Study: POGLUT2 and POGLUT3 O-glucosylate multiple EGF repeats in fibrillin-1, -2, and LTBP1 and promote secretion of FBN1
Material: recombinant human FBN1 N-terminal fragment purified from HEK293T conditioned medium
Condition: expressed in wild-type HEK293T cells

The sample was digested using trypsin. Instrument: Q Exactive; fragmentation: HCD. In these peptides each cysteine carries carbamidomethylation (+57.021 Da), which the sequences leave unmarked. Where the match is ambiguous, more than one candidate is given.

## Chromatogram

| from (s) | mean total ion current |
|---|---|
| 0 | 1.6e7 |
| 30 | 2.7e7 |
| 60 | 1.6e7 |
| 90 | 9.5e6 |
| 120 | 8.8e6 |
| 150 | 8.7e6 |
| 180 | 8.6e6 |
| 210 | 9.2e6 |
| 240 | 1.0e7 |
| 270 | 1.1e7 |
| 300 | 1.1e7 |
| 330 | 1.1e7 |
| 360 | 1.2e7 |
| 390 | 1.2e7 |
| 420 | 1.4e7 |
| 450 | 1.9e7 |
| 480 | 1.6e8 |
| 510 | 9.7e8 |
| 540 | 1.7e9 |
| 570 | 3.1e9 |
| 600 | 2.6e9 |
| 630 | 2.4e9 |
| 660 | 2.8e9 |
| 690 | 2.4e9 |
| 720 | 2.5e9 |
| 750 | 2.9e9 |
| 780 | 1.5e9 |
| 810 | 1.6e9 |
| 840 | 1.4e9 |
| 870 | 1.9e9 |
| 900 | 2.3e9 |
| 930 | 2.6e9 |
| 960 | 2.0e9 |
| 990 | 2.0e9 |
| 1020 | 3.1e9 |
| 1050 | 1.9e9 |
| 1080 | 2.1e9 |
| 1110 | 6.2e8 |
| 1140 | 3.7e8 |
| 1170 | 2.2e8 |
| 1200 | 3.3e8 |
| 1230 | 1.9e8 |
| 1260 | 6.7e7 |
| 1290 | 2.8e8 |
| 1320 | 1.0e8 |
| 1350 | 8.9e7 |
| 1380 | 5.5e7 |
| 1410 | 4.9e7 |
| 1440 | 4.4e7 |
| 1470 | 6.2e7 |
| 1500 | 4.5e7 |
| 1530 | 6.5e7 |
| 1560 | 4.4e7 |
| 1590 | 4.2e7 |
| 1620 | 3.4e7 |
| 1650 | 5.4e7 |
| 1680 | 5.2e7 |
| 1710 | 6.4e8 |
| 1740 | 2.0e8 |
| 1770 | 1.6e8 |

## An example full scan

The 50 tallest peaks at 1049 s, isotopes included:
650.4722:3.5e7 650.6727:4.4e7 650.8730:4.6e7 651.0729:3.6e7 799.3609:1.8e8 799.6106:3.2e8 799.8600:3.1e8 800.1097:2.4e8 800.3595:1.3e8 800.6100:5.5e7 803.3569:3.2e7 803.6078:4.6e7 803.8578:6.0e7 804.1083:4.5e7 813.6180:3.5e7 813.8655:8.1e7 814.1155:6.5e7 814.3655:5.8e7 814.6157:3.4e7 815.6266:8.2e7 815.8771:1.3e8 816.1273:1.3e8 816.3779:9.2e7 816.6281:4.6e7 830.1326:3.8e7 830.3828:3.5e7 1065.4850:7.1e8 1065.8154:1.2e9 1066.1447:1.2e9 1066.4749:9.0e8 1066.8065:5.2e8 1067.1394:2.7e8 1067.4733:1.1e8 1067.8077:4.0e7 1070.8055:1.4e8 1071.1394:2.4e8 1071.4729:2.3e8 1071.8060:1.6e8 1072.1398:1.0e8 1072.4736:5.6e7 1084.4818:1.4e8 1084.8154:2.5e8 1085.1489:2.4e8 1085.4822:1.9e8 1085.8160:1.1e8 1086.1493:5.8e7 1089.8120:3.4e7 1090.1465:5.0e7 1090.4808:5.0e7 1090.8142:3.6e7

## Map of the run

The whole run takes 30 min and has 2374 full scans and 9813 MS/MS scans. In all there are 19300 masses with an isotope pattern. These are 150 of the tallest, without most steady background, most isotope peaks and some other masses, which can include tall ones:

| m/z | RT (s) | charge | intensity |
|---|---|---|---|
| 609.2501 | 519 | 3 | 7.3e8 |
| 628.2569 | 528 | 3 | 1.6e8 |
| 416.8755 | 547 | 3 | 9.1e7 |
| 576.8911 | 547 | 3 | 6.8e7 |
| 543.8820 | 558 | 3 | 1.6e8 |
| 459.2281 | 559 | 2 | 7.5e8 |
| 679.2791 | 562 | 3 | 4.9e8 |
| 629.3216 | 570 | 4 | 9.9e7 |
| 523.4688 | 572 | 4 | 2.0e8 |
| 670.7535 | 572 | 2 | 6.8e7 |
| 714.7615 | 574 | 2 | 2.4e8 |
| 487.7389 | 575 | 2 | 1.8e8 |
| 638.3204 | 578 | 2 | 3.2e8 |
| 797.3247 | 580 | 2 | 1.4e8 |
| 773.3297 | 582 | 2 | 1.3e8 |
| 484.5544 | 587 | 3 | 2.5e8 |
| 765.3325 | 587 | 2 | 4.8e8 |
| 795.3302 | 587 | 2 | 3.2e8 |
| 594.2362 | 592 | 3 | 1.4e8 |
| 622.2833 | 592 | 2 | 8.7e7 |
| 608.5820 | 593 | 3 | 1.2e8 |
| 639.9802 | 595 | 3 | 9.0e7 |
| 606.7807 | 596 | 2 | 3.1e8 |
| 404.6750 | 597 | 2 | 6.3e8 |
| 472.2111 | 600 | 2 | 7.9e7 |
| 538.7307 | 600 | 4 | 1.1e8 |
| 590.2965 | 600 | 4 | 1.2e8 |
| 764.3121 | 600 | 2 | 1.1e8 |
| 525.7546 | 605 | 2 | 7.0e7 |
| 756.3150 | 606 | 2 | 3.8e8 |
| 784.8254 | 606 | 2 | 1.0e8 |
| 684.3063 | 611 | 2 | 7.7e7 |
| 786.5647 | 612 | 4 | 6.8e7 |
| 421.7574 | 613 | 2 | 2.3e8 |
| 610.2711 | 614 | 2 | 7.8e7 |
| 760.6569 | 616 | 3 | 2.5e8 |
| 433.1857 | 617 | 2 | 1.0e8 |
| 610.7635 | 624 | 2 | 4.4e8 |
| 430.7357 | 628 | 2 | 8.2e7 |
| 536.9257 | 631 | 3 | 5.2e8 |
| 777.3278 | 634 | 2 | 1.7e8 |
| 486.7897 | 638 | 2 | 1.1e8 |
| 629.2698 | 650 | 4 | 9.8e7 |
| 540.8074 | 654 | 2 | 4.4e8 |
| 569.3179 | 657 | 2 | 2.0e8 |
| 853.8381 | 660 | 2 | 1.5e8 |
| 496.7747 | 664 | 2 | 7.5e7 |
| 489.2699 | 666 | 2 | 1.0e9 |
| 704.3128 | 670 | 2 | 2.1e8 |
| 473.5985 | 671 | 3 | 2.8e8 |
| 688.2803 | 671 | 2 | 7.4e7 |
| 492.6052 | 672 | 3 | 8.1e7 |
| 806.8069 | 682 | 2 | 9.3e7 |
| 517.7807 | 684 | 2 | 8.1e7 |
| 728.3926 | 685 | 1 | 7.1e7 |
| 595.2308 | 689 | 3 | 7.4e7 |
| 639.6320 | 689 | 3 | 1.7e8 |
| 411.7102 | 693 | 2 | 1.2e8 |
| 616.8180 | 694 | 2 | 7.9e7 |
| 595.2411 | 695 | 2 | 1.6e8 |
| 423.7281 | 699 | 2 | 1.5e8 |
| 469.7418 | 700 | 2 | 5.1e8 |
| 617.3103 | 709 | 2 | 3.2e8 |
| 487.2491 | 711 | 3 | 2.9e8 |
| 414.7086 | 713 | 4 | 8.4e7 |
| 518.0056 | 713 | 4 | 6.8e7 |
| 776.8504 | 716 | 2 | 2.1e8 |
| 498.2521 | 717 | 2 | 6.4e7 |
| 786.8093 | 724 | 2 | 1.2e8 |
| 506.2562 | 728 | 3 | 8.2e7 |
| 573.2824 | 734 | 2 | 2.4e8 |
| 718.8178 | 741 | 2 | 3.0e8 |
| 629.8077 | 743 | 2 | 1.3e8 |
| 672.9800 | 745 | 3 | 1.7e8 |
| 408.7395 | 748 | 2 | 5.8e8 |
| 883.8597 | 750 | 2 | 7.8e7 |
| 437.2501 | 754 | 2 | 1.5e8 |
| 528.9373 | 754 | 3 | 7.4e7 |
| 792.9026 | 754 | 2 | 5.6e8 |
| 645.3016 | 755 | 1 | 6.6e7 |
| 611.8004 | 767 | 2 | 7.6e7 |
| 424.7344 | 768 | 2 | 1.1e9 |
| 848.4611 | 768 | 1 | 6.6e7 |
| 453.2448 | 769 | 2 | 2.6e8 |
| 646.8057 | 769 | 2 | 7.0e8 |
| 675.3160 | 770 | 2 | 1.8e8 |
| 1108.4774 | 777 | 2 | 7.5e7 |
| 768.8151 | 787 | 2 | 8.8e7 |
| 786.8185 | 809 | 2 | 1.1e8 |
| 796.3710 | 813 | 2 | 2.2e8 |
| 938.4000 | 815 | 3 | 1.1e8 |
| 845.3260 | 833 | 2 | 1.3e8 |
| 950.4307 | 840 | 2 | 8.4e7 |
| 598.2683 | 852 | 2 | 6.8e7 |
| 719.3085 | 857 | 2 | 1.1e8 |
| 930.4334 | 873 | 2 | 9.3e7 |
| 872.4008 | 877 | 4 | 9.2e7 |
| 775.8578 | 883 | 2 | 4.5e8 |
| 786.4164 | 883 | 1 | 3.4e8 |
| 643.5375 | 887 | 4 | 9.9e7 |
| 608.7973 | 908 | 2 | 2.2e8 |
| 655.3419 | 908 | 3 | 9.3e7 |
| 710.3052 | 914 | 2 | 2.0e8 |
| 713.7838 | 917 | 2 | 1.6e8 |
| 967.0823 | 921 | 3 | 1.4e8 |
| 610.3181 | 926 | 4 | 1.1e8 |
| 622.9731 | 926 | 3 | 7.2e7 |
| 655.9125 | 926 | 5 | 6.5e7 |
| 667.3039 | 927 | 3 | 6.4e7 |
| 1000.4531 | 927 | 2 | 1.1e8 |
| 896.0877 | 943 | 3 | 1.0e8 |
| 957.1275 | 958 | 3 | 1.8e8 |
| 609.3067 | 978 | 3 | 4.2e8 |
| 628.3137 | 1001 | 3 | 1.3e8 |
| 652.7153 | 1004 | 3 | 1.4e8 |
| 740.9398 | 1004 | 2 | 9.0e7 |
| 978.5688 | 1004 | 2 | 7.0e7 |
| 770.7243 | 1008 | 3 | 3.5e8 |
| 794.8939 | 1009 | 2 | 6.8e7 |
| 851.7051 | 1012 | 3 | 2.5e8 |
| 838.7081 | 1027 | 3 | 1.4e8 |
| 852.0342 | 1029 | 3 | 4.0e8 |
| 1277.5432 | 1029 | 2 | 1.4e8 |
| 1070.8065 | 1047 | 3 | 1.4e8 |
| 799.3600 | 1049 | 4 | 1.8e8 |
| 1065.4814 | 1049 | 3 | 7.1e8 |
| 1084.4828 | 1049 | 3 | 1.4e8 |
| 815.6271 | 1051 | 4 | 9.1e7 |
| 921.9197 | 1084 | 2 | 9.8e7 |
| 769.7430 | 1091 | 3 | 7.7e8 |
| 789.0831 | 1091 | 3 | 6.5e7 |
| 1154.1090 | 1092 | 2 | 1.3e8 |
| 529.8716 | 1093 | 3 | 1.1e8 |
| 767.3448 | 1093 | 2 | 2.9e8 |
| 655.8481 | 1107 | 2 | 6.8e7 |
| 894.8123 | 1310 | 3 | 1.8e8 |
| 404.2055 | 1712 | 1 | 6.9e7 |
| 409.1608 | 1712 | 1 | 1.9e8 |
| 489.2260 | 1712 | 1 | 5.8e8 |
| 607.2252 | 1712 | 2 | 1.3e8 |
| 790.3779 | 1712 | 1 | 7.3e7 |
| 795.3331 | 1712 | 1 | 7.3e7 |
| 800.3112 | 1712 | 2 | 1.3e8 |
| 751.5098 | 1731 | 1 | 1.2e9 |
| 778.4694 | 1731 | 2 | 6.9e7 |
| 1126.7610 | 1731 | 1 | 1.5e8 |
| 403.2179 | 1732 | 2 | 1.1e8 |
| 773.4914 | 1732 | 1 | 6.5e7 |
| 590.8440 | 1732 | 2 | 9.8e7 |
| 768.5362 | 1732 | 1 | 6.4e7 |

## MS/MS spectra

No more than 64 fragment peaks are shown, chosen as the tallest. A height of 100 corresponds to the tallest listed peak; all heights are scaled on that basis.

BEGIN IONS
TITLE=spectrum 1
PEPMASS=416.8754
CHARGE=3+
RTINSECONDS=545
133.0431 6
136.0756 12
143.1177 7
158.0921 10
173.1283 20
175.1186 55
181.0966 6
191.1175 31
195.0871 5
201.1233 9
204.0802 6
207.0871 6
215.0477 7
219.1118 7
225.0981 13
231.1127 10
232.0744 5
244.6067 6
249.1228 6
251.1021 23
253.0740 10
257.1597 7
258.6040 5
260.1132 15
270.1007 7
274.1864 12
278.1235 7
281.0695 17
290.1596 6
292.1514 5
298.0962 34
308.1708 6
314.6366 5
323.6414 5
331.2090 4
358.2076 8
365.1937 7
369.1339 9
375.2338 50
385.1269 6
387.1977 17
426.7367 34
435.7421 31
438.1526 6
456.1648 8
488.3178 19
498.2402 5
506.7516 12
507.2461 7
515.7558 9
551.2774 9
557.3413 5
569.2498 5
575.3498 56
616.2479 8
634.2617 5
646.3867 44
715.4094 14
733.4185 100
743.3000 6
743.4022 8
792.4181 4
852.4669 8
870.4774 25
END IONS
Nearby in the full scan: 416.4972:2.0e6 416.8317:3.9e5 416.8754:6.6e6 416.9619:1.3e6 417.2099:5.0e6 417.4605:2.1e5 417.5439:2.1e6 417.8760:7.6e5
Sequence: FACHSASLTVR 0.99
Identified fragments: 175.1186 y1; 274.1864 y2; 375.2338 y3; 488.3178 y4; 575.3498 y5; 646.3867 y6; 733.4185 y7; 870.4774 y8; 435.7421 y8²⁺; 515.7558 y9²⁺; 551.2774 y10²⁺; 219.1118 b2; 258.6040 b4²⁺; 158.0921 y1-NH3; 257.1597 y2-NH3; 358.2076 y3-NH3; 557.3413 y5-H2O; 715.4094 y7-H2O; 852.4669 y8-H2O; 426.7367 y8-H2O²⁺; 506.7516 y9-H2O²⁺; 507.2461 y9-NH3²⁺; 191.1175 a2; 173.1283 int SL-CO; 201.1233 int SL; 204.0802 int AC-CO; 207.0871 int HS-H2O; 225.0981 int HS; 232.0744 int AC; 270.1007 int CH-CO; 298.0962 int CH; 369.1339 int ACH; 385.1269 int CHS; 456.1648 int ACHS; 133.0431 imm. C(cam)

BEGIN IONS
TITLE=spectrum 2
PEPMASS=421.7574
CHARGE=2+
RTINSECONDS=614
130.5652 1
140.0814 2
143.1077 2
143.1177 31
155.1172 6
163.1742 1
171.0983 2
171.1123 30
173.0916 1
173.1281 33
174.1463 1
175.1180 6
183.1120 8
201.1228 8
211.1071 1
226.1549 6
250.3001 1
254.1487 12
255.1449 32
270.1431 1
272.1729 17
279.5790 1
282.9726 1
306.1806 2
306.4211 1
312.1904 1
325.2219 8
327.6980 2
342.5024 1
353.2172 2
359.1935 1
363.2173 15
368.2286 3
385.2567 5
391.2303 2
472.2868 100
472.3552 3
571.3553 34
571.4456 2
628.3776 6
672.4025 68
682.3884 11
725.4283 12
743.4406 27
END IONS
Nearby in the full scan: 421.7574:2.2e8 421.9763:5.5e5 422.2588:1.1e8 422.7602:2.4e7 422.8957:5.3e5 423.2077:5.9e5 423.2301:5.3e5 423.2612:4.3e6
Sequence: VATVSLPR 0.99
Identified fragments: 175.1180 y1; 272.1729 y2; 385.2567 y3; 472.2868 y4; 672.4025 y6; 743.4406 y7; 171.1123 b2; 255.1449 y2-NH3; 368.2286 y3-NH3; 327.6980 y6-H2O²⁺; 725.4283 y7-H2O; 363.2173 y7-H2O²⁺; 254.1487 b3-H2O; 353.2172 b4-H2O; 143.1177 a2; 173.0916 int AT; 173.1281 int TV-CO; 183.1120 int TV-H2O; 201.1228 int TV; 359.1935 int ATVS

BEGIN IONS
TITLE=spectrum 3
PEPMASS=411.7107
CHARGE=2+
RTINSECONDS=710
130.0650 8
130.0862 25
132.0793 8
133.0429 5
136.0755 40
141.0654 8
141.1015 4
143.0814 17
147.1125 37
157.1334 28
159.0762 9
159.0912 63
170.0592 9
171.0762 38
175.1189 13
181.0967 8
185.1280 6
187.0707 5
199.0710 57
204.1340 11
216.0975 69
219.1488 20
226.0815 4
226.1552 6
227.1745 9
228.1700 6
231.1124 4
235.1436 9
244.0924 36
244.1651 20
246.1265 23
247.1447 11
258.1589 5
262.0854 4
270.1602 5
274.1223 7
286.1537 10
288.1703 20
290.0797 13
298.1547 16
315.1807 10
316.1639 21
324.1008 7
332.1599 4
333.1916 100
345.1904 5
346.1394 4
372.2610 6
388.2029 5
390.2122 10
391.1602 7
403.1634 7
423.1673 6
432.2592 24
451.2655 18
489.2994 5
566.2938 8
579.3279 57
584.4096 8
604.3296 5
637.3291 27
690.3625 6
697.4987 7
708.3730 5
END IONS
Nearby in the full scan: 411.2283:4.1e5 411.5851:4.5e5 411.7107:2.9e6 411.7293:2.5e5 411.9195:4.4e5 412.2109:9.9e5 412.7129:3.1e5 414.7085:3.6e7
Sequence: EGGQLYR 0.75; else something unlisted 0.25
Identified fragments: 175.1189 y1; 451.2655 y3; 579.3279 y4; 187.0707 b2; 244.0924 b3; 226.0815 b3-H2O; 159.0762 a2; 216.0975 a3; 136.0755 imm. Y

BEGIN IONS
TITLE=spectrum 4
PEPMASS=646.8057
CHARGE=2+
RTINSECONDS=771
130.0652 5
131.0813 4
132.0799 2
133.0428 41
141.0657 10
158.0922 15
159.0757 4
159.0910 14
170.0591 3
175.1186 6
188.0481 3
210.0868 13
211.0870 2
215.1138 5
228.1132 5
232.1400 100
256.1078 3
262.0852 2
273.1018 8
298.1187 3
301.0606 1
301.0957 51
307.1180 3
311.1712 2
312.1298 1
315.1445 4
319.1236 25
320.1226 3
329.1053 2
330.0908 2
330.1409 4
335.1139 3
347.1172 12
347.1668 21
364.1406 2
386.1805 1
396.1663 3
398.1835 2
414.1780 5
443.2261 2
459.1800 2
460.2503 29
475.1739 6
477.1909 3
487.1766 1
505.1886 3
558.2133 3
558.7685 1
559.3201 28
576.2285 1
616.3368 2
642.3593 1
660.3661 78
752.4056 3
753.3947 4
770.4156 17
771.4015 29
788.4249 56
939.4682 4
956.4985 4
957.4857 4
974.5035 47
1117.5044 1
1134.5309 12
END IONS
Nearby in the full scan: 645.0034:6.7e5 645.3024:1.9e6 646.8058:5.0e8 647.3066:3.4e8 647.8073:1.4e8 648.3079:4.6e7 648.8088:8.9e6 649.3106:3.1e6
Sequence: GTCWQTVIDGR 0.99
Identified fragments: 175.1186 y1; 232.1400 y2; 347.1668 y3; 460.2503 y4; 559.3201 y5; 660.3661 y6; 788.4249 y7; 974.5035 y8; 1134.5309 y9; 159.0757 b2; 505.1886 b4; 158.0922 y1-NH3; 215.1138 y2-NH3; 330.1409 y3-NH3; 443.2261 y4-NH3; 642.3593 y6-H2O; 770.4156 y7-H2O; 771.4015 y7-NH3; 956.4985 y8-H2O; 957.4857 y8-NH3; 1117.5044 y9-NH3; 558.7685 y9-H2O²⁺; 141.0657 b2-H2O; 301.0957 b3-H2O; 487.1766 b4-H2O; 131.0813 a2; 477.1909 a4; 262.0852 int TC; 315.1445 int WQ; 319.1236 int CW-CO; 347.1172 int CW; 475.1739 int CWQ; 133.0428 imm. C(cam); 159.0910 imm. W

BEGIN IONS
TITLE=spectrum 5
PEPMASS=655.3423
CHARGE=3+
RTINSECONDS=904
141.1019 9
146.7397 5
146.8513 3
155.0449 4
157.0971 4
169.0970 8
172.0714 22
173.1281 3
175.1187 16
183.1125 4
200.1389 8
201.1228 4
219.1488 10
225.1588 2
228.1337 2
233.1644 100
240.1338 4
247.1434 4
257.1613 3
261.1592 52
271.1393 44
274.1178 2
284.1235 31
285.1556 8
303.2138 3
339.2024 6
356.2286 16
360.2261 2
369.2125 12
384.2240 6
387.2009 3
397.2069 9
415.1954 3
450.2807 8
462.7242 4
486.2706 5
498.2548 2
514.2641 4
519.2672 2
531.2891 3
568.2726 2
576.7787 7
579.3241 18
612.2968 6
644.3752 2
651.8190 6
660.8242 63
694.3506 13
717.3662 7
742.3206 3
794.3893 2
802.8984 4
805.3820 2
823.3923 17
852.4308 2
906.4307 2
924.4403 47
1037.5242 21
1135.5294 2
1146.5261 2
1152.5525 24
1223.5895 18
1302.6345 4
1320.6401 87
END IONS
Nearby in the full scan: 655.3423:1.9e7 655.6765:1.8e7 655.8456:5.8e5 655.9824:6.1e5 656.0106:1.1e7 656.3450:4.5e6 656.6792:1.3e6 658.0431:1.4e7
Sequence: LFVGNLPADITEDEFKR 0.99
Identified fragments: 175.1187 y1; 303.2138 y2; 450.2807 y3; 579.3241 y4; 694.3506 y5; 823.3923 y6; 924.4403 y7; 462.7242 y7²⁺; 1037.5242 y8; 519.2672 y8²⁺; 1152.5525 y9; 576.7787 y9²⁺; 1223.5895 y10; 612.2968 y10²⁺; 1320.6401 y11; 660.8242 y11²⁺; 717.3662 y12²⁺; 802.8984 y14²⁺; 852.4308 y15²⁺; 261.1592 b2; 360.2261 b3; 531.2891 b5; 644.3752 b6; 805.3820 y6-H2O; 906.4307 y7-H2O; 1135.5294 y9-NH3; 1302.6345 y11-H2O; 651.8190 y11-H2O²⁺; 794.3893 y14-NH3²⁺; 514.2641 b5-NH3; 233.1644 a2; 141.1019 int PA-CO; 157.0971 int VG; 169.0970 int PA; 172.0714 int GN; 200.1389 int NL-CO; 219.1488 int FV-CO; 228.1337 int NL; 247.1434 int FV; 271.1393 int VGN; 284.1235 int PAD; 285.1556 int GNL; 384.2240 int VGNL; 397.2069 int LPAD; 498.2548 int PADIT

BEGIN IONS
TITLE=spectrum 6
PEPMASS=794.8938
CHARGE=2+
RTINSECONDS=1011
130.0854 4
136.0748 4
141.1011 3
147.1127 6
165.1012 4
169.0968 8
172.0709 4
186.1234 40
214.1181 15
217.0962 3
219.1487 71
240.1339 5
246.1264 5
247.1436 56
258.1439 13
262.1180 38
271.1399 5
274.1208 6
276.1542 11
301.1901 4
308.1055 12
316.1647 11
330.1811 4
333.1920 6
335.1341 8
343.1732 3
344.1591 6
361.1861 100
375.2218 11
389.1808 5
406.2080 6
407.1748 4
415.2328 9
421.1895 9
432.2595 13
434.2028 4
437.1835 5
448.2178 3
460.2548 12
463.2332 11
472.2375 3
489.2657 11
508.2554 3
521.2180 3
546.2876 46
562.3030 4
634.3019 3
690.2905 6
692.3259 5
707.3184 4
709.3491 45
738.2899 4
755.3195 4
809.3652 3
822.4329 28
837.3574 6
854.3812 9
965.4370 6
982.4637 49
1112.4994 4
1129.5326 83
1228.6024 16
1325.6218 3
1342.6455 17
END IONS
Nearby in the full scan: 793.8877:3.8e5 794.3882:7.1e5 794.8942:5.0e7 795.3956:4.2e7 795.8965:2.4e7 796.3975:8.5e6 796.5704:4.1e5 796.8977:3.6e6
Sequence: VFNVFCLYGNVEK 0.99
Identified fragments: 147.1127 y1; 276.1542 y2; 375.2218 y3; 489.2657 y4; 546.2876 y5; 709.3491 y6; 822.4329 y7; 982.4637 y8; 1129.5326 y9; 1228.6024 y10; 1342.6455 y11; 247.1436 b2; 361.1861 b3; 460.2548 b4; 130.0854 y1-NH3; 258.1439 y2-H2O; 472.2375 y4-NH3; 692.3259 y6-NH3; 965.4370 y8-NH3; 1112.4994 y9-NH3; 1325.6218 y11-NH3; 343.1732 b3-H2O; 344.1591 b3-NH3; 219.1487 a2; 333.1920 a3; 432.2595 a4; 172.0709 int GN; 186.1234 int NV-CO; 214.1181 int NV; 246.1264 int CL-CO; 262.1180 int FN; 271.1399 int GNV; 274.1208 int CL; 308.1055 int FC; 335.1341 int YGN; 407.1748 int VFC; 421.1895 int FCL; 434.2028 int YGNV; 437.1835 int CLY; 448.2178 int LYGN; 508.2554 int FNVF; 521.2180 int NVFC; 136.0748 imm. Y

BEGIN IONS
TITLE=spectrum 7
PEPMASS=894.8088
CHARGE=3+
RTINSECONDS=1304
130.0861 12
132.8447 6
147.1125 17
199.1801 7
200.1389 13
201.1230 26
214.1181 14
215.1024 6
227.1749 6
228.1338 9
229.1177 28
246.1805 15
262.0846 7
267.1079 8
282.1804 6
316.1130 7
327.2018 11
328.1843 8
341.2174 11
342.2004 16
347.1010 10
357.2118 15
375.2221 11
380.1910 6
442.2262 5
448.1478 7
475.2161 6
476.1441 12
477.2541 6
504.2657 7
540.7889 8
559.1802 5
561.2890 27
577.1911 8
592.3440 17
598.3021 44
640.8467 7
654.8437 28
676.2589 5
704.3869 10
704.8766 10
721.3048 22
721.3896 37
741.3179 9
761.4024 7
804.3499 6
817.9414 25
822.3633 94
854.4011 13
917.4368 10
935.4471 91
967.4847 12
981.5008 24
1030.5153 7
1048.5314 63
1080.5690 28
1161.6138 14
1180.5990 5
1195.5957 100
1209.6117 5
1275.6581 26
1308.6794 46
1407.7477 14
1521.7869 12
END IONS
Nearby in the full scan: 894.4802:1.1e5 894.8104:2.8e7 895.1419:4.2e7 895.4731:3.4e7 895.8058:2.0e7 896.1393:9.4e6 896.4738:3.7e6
Sequence: DLLLHEPYVDLVNLLLTCGEEVK 0.99
Identified fragments: 147.1125 y1; 246.1805 y2; 375.2221 y3; 504.2657 y4; 561.2890 y5; 822.3633 y7; 935.4471 y8; 1048.5314 y9; 1161.6138 y10; 1275.6581 y11; 229.1177 b2; 342.2004 b3; 592.3440 b5; 721.3896 b6; 981.5008 b8; 1080.5690 b9; 540.7889 b9²⁺; 1195.5957 b10; 598.3021 b10²⁺; 1308.6794 b11; 654.8437 b11²⁺; 1407.7477 b12; 1521.7869 b13; 761.4024 b13²⁺; 817.9414 b14²⁺; 130.0861 y1-NH3; 357.2118 y3-H2O; 804.3499 y7-H2O; 917.4368 y8-H2O; 1030.5153 y9-H2O; 201.1230 a2; 199.1801 int LL-CO; 200.1389 int NL-CO; 214.1181 int VN; 215.1024 int VD; 227.1749 int LL; 228.1338 int NL; 262.0846 int TC; 267.1079 int HE; 316.1130 int GEE; 327.2018 int LVN; 328.1843 int VDL; 341.2174 int NLL; 347.1010 int CGE; 380.1910 int LHE; 442.2262 int DLVN; 448.1478 int TCGE; 475.2161 int PYVD; 476.1441 int CGEE

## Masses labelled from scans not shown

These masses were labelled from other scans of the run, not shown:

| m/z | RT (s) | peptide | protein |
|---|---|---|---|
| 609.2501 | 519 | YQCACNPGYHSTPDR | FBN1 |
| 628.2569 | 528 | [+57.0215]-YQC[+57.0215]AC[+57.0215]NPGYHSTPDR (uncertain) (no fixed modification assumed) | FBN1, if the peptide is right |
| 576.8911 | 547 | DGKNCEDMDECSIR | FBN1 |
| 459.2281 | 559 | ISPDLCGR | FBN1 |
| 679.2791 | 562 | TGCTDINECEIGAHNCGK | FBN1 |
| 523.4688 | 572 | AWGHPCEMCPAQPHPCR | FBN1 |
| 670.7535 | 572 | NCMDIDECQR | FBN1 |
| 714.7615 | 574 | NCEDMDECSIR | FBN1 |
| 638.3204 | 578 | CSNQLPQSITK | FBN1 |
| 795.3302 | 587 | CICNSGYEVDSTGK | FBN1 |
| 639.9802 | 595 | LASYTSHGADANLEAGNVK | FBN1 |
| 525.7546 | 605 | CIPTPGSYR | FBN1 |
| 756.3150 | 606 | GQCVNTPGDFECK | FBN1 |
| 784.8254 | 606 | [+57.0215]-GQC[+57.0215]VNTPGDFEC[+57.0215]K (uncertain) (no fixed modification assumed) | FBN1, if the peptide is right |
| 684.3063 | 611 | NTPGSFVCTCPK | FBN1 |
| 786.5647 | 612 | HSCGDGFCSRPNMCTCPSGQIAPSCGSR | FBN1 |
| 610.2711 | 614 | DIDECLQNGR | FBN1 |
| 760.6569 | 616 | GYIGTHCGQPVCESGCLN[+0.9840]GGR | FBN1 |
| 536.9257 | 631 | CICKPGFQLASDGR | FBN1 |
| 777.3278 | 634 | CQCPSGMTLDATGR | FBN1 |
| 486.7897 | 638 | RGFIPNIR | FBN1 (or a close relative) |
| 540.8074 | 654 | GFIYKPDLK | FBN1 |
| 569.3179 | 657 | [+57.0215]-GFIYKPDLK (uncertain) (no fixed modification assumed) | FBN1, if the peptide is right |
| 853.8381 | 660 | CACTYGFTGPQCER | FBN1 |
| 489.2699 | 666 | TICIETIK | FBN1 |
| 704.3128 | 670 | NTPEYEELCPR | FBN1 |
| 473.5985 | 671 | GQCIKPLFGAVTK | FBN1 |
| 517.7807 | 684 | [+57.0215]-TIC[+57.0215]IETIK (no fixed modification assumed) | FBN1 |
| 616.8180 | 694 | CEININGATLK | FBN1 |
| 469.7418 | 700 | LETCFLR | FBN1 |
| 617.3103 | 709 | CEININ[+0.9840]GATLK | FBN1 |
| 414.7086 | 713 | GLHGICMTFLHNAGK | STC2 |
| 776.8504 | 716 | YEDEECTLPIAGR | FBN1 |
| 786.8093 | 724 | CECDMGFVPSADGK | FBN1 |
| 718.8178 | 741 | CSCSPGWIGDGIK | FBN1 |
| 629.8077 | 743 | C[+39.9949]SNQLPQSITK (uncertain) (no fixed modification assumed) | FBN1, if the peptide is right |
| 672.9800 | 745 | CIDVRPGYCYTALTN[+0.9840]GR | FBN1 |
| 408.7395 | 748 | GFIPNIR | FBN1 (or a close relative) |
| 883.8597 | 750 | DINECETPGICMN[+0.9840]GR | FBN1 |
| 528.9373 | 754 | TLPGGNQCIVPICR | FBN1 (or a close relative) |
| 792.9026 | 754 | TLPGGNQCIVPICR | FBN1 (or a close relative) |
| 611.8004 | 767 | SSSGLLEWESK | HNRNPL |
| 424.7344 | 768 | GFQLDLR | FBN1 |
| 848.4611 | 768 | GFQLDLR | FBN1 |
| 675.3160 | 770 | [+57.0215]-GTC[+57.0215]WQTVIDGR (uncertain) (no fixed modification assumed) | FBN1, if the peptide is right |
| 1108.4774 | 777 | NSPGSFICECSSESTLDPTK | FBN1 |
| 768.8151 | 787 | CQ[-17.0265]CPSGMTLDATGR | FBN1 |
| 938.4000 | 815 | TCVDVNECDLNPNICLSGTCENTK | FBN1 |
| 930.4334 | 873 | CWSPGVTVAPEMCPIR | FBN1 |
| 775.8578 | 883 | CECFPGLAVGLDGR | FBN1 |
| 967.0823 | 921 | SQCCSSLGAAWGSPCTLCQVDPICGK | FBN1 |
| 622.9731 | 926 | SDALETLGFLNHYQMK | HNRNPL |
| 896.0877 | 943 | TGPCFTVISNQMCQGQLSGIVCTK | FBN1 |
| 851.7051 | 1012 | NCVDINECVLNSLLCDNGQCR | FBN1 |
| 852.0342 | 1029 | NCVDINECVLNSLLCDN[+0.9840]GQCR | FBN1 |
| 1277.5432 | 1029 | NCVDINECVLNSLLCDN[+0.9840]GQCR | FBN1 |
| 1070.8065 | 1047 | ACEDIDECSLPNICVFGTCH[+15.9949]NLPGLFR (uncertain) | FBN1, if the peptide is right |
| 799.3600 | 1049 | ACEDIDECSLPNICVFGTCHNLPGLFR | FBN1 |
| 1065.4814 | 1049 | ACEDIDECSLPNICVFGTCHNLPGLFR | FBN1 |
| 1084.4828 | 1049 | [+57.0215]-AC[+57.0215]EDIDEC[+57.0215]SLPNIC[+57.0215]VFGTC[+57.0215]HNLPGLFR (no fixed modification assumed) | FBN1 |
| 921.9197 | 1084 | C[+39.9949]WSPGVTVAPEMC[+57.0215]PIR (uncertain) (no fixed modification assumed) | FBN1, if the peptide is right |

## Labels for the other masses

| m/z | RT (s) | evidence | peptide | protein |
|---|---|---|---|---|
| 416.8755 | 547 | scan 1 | FACHSASLTVR | NONO |
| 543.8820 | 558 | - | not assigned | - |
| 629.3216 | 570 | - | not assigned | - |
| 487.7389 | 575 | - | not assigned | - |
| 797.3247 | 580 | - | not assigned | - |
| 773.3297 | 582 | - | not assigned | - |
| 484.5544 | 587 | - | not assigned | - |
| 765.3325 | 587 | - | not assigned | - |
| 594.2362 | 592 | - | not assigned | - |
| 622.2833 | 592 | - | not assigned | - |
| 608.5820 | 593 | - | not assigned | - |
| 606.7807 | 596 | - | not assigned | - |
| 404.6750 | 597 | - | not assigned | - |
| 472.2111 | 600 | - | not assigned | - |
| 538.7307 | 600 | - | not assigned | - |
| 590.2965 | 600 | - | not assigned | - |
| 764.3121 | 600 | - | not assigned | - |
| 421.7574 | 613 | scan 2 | VATVSLPR | Trypsin (P00761) of Sus scrofa, a contaminant |
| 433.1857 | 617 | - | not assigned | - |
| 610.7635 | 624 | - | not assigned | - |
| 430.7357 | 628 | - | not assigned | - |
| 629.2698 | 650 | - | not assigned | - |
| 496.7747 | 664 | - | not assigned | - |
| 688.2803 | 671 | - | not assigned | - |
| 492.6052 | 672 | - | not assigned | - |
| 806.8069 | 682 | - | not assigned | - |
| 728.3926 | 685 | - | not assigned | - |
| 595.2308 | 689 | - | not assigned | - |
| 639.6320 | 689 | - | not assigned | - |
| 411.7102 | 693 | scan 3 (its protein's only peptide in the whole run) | EGGQLYR (uncertain) | PLCH1, if the peptide is right (rests on one peptide) |
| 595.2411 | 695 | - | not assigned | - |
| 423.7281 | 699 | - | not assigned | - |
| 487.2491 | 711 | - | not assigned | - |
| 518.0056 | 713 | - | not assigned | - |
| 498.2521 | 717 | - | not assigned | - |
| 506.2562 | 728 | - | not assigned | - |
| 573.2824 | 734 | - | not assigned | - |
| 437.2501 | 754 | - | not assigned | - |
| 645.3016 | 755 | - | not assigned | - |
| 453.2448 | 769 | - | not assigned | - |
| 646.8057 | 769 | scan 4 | GTCWQTVIDGR | FBN1 |
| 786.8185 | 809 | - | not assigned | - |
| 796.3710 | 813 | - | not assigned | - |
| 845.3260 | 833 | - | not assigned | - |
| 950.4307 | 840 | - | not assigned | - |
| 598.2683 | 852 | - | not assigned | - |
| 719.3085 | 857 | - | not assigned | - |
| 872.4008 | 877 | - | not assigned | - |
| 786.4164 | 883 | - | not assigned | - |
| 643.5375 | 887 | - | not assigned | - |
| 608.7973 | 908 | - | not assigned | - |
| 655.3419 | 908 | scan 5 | LFVGNLPADITEDEFKR | SFPQ |
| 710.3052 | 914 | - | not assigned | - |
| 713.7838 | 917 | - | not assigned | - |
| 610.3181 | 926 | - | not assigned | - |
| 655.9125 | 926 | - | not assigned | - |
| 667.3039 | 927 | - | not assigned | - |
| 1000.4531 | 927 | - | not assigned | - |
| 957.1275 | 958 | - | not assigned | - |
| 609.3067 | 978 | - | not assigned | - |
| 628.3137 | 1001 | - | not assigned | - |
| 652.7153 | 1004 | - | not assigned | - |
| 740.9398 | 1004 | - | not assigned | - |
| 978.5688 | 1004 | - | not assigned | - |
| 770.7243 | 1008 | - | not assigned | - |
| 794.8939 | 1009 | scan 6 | VFNVFCLYGNVEK | HNRNPL |
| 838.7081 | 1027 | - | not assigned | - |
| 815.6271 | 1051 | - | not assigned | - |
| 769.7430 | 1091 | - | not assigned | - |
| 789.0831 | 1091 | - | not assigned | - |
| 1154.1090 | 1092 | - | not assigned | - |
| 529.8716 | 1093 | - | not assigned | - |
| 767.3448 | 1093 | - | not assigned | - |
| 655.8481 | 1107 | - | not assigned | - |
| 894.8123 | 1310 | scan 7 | DLLLHEPYVDLVNLLLTCGEEVK | STC2 |
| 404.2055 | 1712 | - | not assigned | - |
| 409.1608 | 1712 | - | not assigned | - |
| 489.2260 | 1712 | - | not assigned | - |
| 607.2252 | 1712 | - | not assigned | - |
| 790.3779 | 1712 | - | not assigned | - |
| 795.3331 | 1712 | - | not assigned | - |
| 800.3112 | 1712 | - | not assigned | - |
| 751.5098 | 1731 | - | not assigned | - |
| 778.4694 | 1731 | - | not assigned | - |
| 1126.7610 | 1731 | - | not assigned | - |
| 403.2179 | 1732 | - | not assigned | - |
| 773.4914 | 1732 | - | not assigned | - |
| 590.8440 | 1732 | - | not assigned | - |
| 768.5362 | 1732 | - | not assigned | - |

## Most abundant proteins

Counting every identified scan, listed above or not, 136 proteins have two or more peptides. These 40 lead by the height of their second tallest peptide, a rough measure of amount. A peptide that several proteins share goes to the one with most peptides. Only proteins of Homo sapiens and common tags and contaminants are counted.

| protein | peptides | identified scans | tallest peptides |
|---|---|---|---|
| Fibrillin-1 (FBN1, P35555) | 101 | 597 | 1.1e9 1.0e9 7.5e8 |
| Stanniocalcin-2 (STC2, O76061) | 16 | 88 | 1.8e8 8.4e7 6.1e7 |
| Heterogeneous nuclear ribonucleoprotein L (HNRNPL, P14866) | 22 | 57 | 9.1e7 7.6e7 7.2e7 |
| Hemopexin (HPX, P02790) | 22 | 72 | 6.3e7 5.3e7 4.2e7 |
| Splicing factor, proline- and glutamine-rich (SFPQ, P23246) | 20 | 56 | 9.3e7 4.8e7 4.6e7 |
| Calsyntenin-1 (CLSTN1, O94985) | 23 | 60 | 3.3e7 3.0e7 3.0e7 |
| Zinc transporter ZIP10 (SLC39A10, Q9ULF5) | 7 | 17 | 2.8e7 2.5e7 2.1e7 |
| Nidogen-1 (NID1, P14543) | 38 | 64 | 3.4e7 2.3e7 2.1e7 |
| Non-POU domain-containing octamer-binding protein (NONO, Q15233) | 12 | 25 | 9.1e7 2.2e7 2.0e7 |
| Adipose-secreted signaling protein (ADISSP, Q9GZN8) | 8 | 19 | 2.4e7 1.7e7 9.4e6 |
| Splicing factor 1 (SF1, Q15637) | 8 | 18 | 2.2e7 1.7e7 5.5e6 |
| Nucleobindin-1 (NUCB1, Q02818) | 12 | 22 | 4.0e7 1.6e7 1.4e7 |
| Splicing factor 3B subunit 1 (SF3B1, O75533) | 16 | 33 | 1.9e7 1.5e7 7.4e6 |
| Albumin (ALB, P02769, Bos taurus), a common contaminant | 16 | 27 | 1.6e7 1.5e7 1.5e7 |
| Adenylosuccinate lyase (ADSL, P30566) | 12 | 19 | 1.7e7 1.5e7 1.2e7 |
| ATP-dependent RNA helicase DHX15 (DHX15, O43143) | 23 | 41 | 1.4e7 1.4e7 1.2e7 |
| Splicing factor 3A subunit 1 (SF3A1, Q15459) | 18 | 28 | 1.7e7 1.2e7 1.0e7 |
| Cystathionine gamma-lyase (CTH, P32929) | 12 | 25 | 1.2e7 1.2e7 1.1e7 |
| Alpha-2-macroglobulin (A2M, Q7SIH1, Bos taurus), a common contaminant | 36 | 59 | 1.2e7 1.1e7 1.0e7 |
| Splicing factor 3A subunit 3 (SF3A3, Q12874) | 16 | 24 | 1.2e7 1.0e7 9.5e6 |
| Apolipoprotein A-I (APOA1, P15497, Bos taurus), a common contaminant | 9 | 11 | 1.1e7 9.2e6 6.7e6 |
| Hemoglobin fetal subunit beta (P02081, Bos taurus), a common contaminant | 2 | 5 | 1.5e7 8.3e6 |
| Splicing factor 3A subunit 2 (SF3A2, Q15428) | 4 | 8 | 8.5e6 7.9e6 5.0e6 |
| Cystathionine beta-synthase (CBS, P35520) | 12 | 17 | 1.0e7 7.6e6 7.2e6 |
| Splicing factor 3B subunit 4 (SF3B4, Q15427) | 5 | 16 | 1.2e7 7.4e6 7.2e6 |
| Endoplasmic reticulum resident protein 44 (ERP44, Q9BS26) | 6 | 6 | 7.6e6 7.2e6 5.4e6 |
| Elongation factor 1-alpha 1 (EEF1A1, P68104) (or a close relative) | 6 | 7 | 8.4e6 7.0e6 5.9e6 |
| La-related protein 1 (LARP1, Q6PKG0) | 6 | 9 | 7.7e6 6.7e6 5.6e6 |
| PITH domain-containing protein 1 (PITHD1, Q9GZP4) | 6 | 9 | 8.0e6 6.6e6 6.5e6 |
| Splicing factor 3B subunit 3 (SF3B3, Q15393) | 18 | 24 | 1.1e7 6.5e6 6.2e6 |
| T-complex protein 1 subunit delta (CCT4, P50991) | 7 | 10 | 7.9e6 6.5e6 5.7e6 |
| Calsyntenin-3 (CLSTN3, Q9BQT9) | 14 | 21 | 7.0e6 6.4e6 6.3e6 |
| Alpha-1-antiproteinase (SERPINA1, P34955, Bos taurus), a common contaminant | 4 | 11 | 9.5e6 6.3e6 6.2e6 |
| Actin, cytoplasmic 2 (ACTG1, P63261) | 8 | 10 | 7.1e6 6.2e6 5.4e6 |
| Platelet-activating factor acetylhydrolase IB subunit alpha1 (PAFAH1B3, Q15102) | 4 | 6 | 7.8e6 6.2e6 3.8e6 |
| T-complex protein 1 subunit beta (CCT2, P78371) | 10 | 13 | 1.3e7 6.1e6 6.0e6 |
| Serine/threonine-protein kinase PRP4 homolog (PRP4K, Q13523) | 4 | 6 | 1.8e7 6.0e6 2.1e6 |
| Nucleoside diphosphate kinase A (NME1, P15531) | 6 | 6 | 1.4e7 5.8e6 5.7e6 |
| Progranulin (GRN, P28799) | 4 | 4 | 5.8e6 5.8e6 3.6e6 |
| T-complex protein 1 subunit theta (CCT8, P50990) | 9 | 9 | 6.5e6 5.7e6 4.8e6 |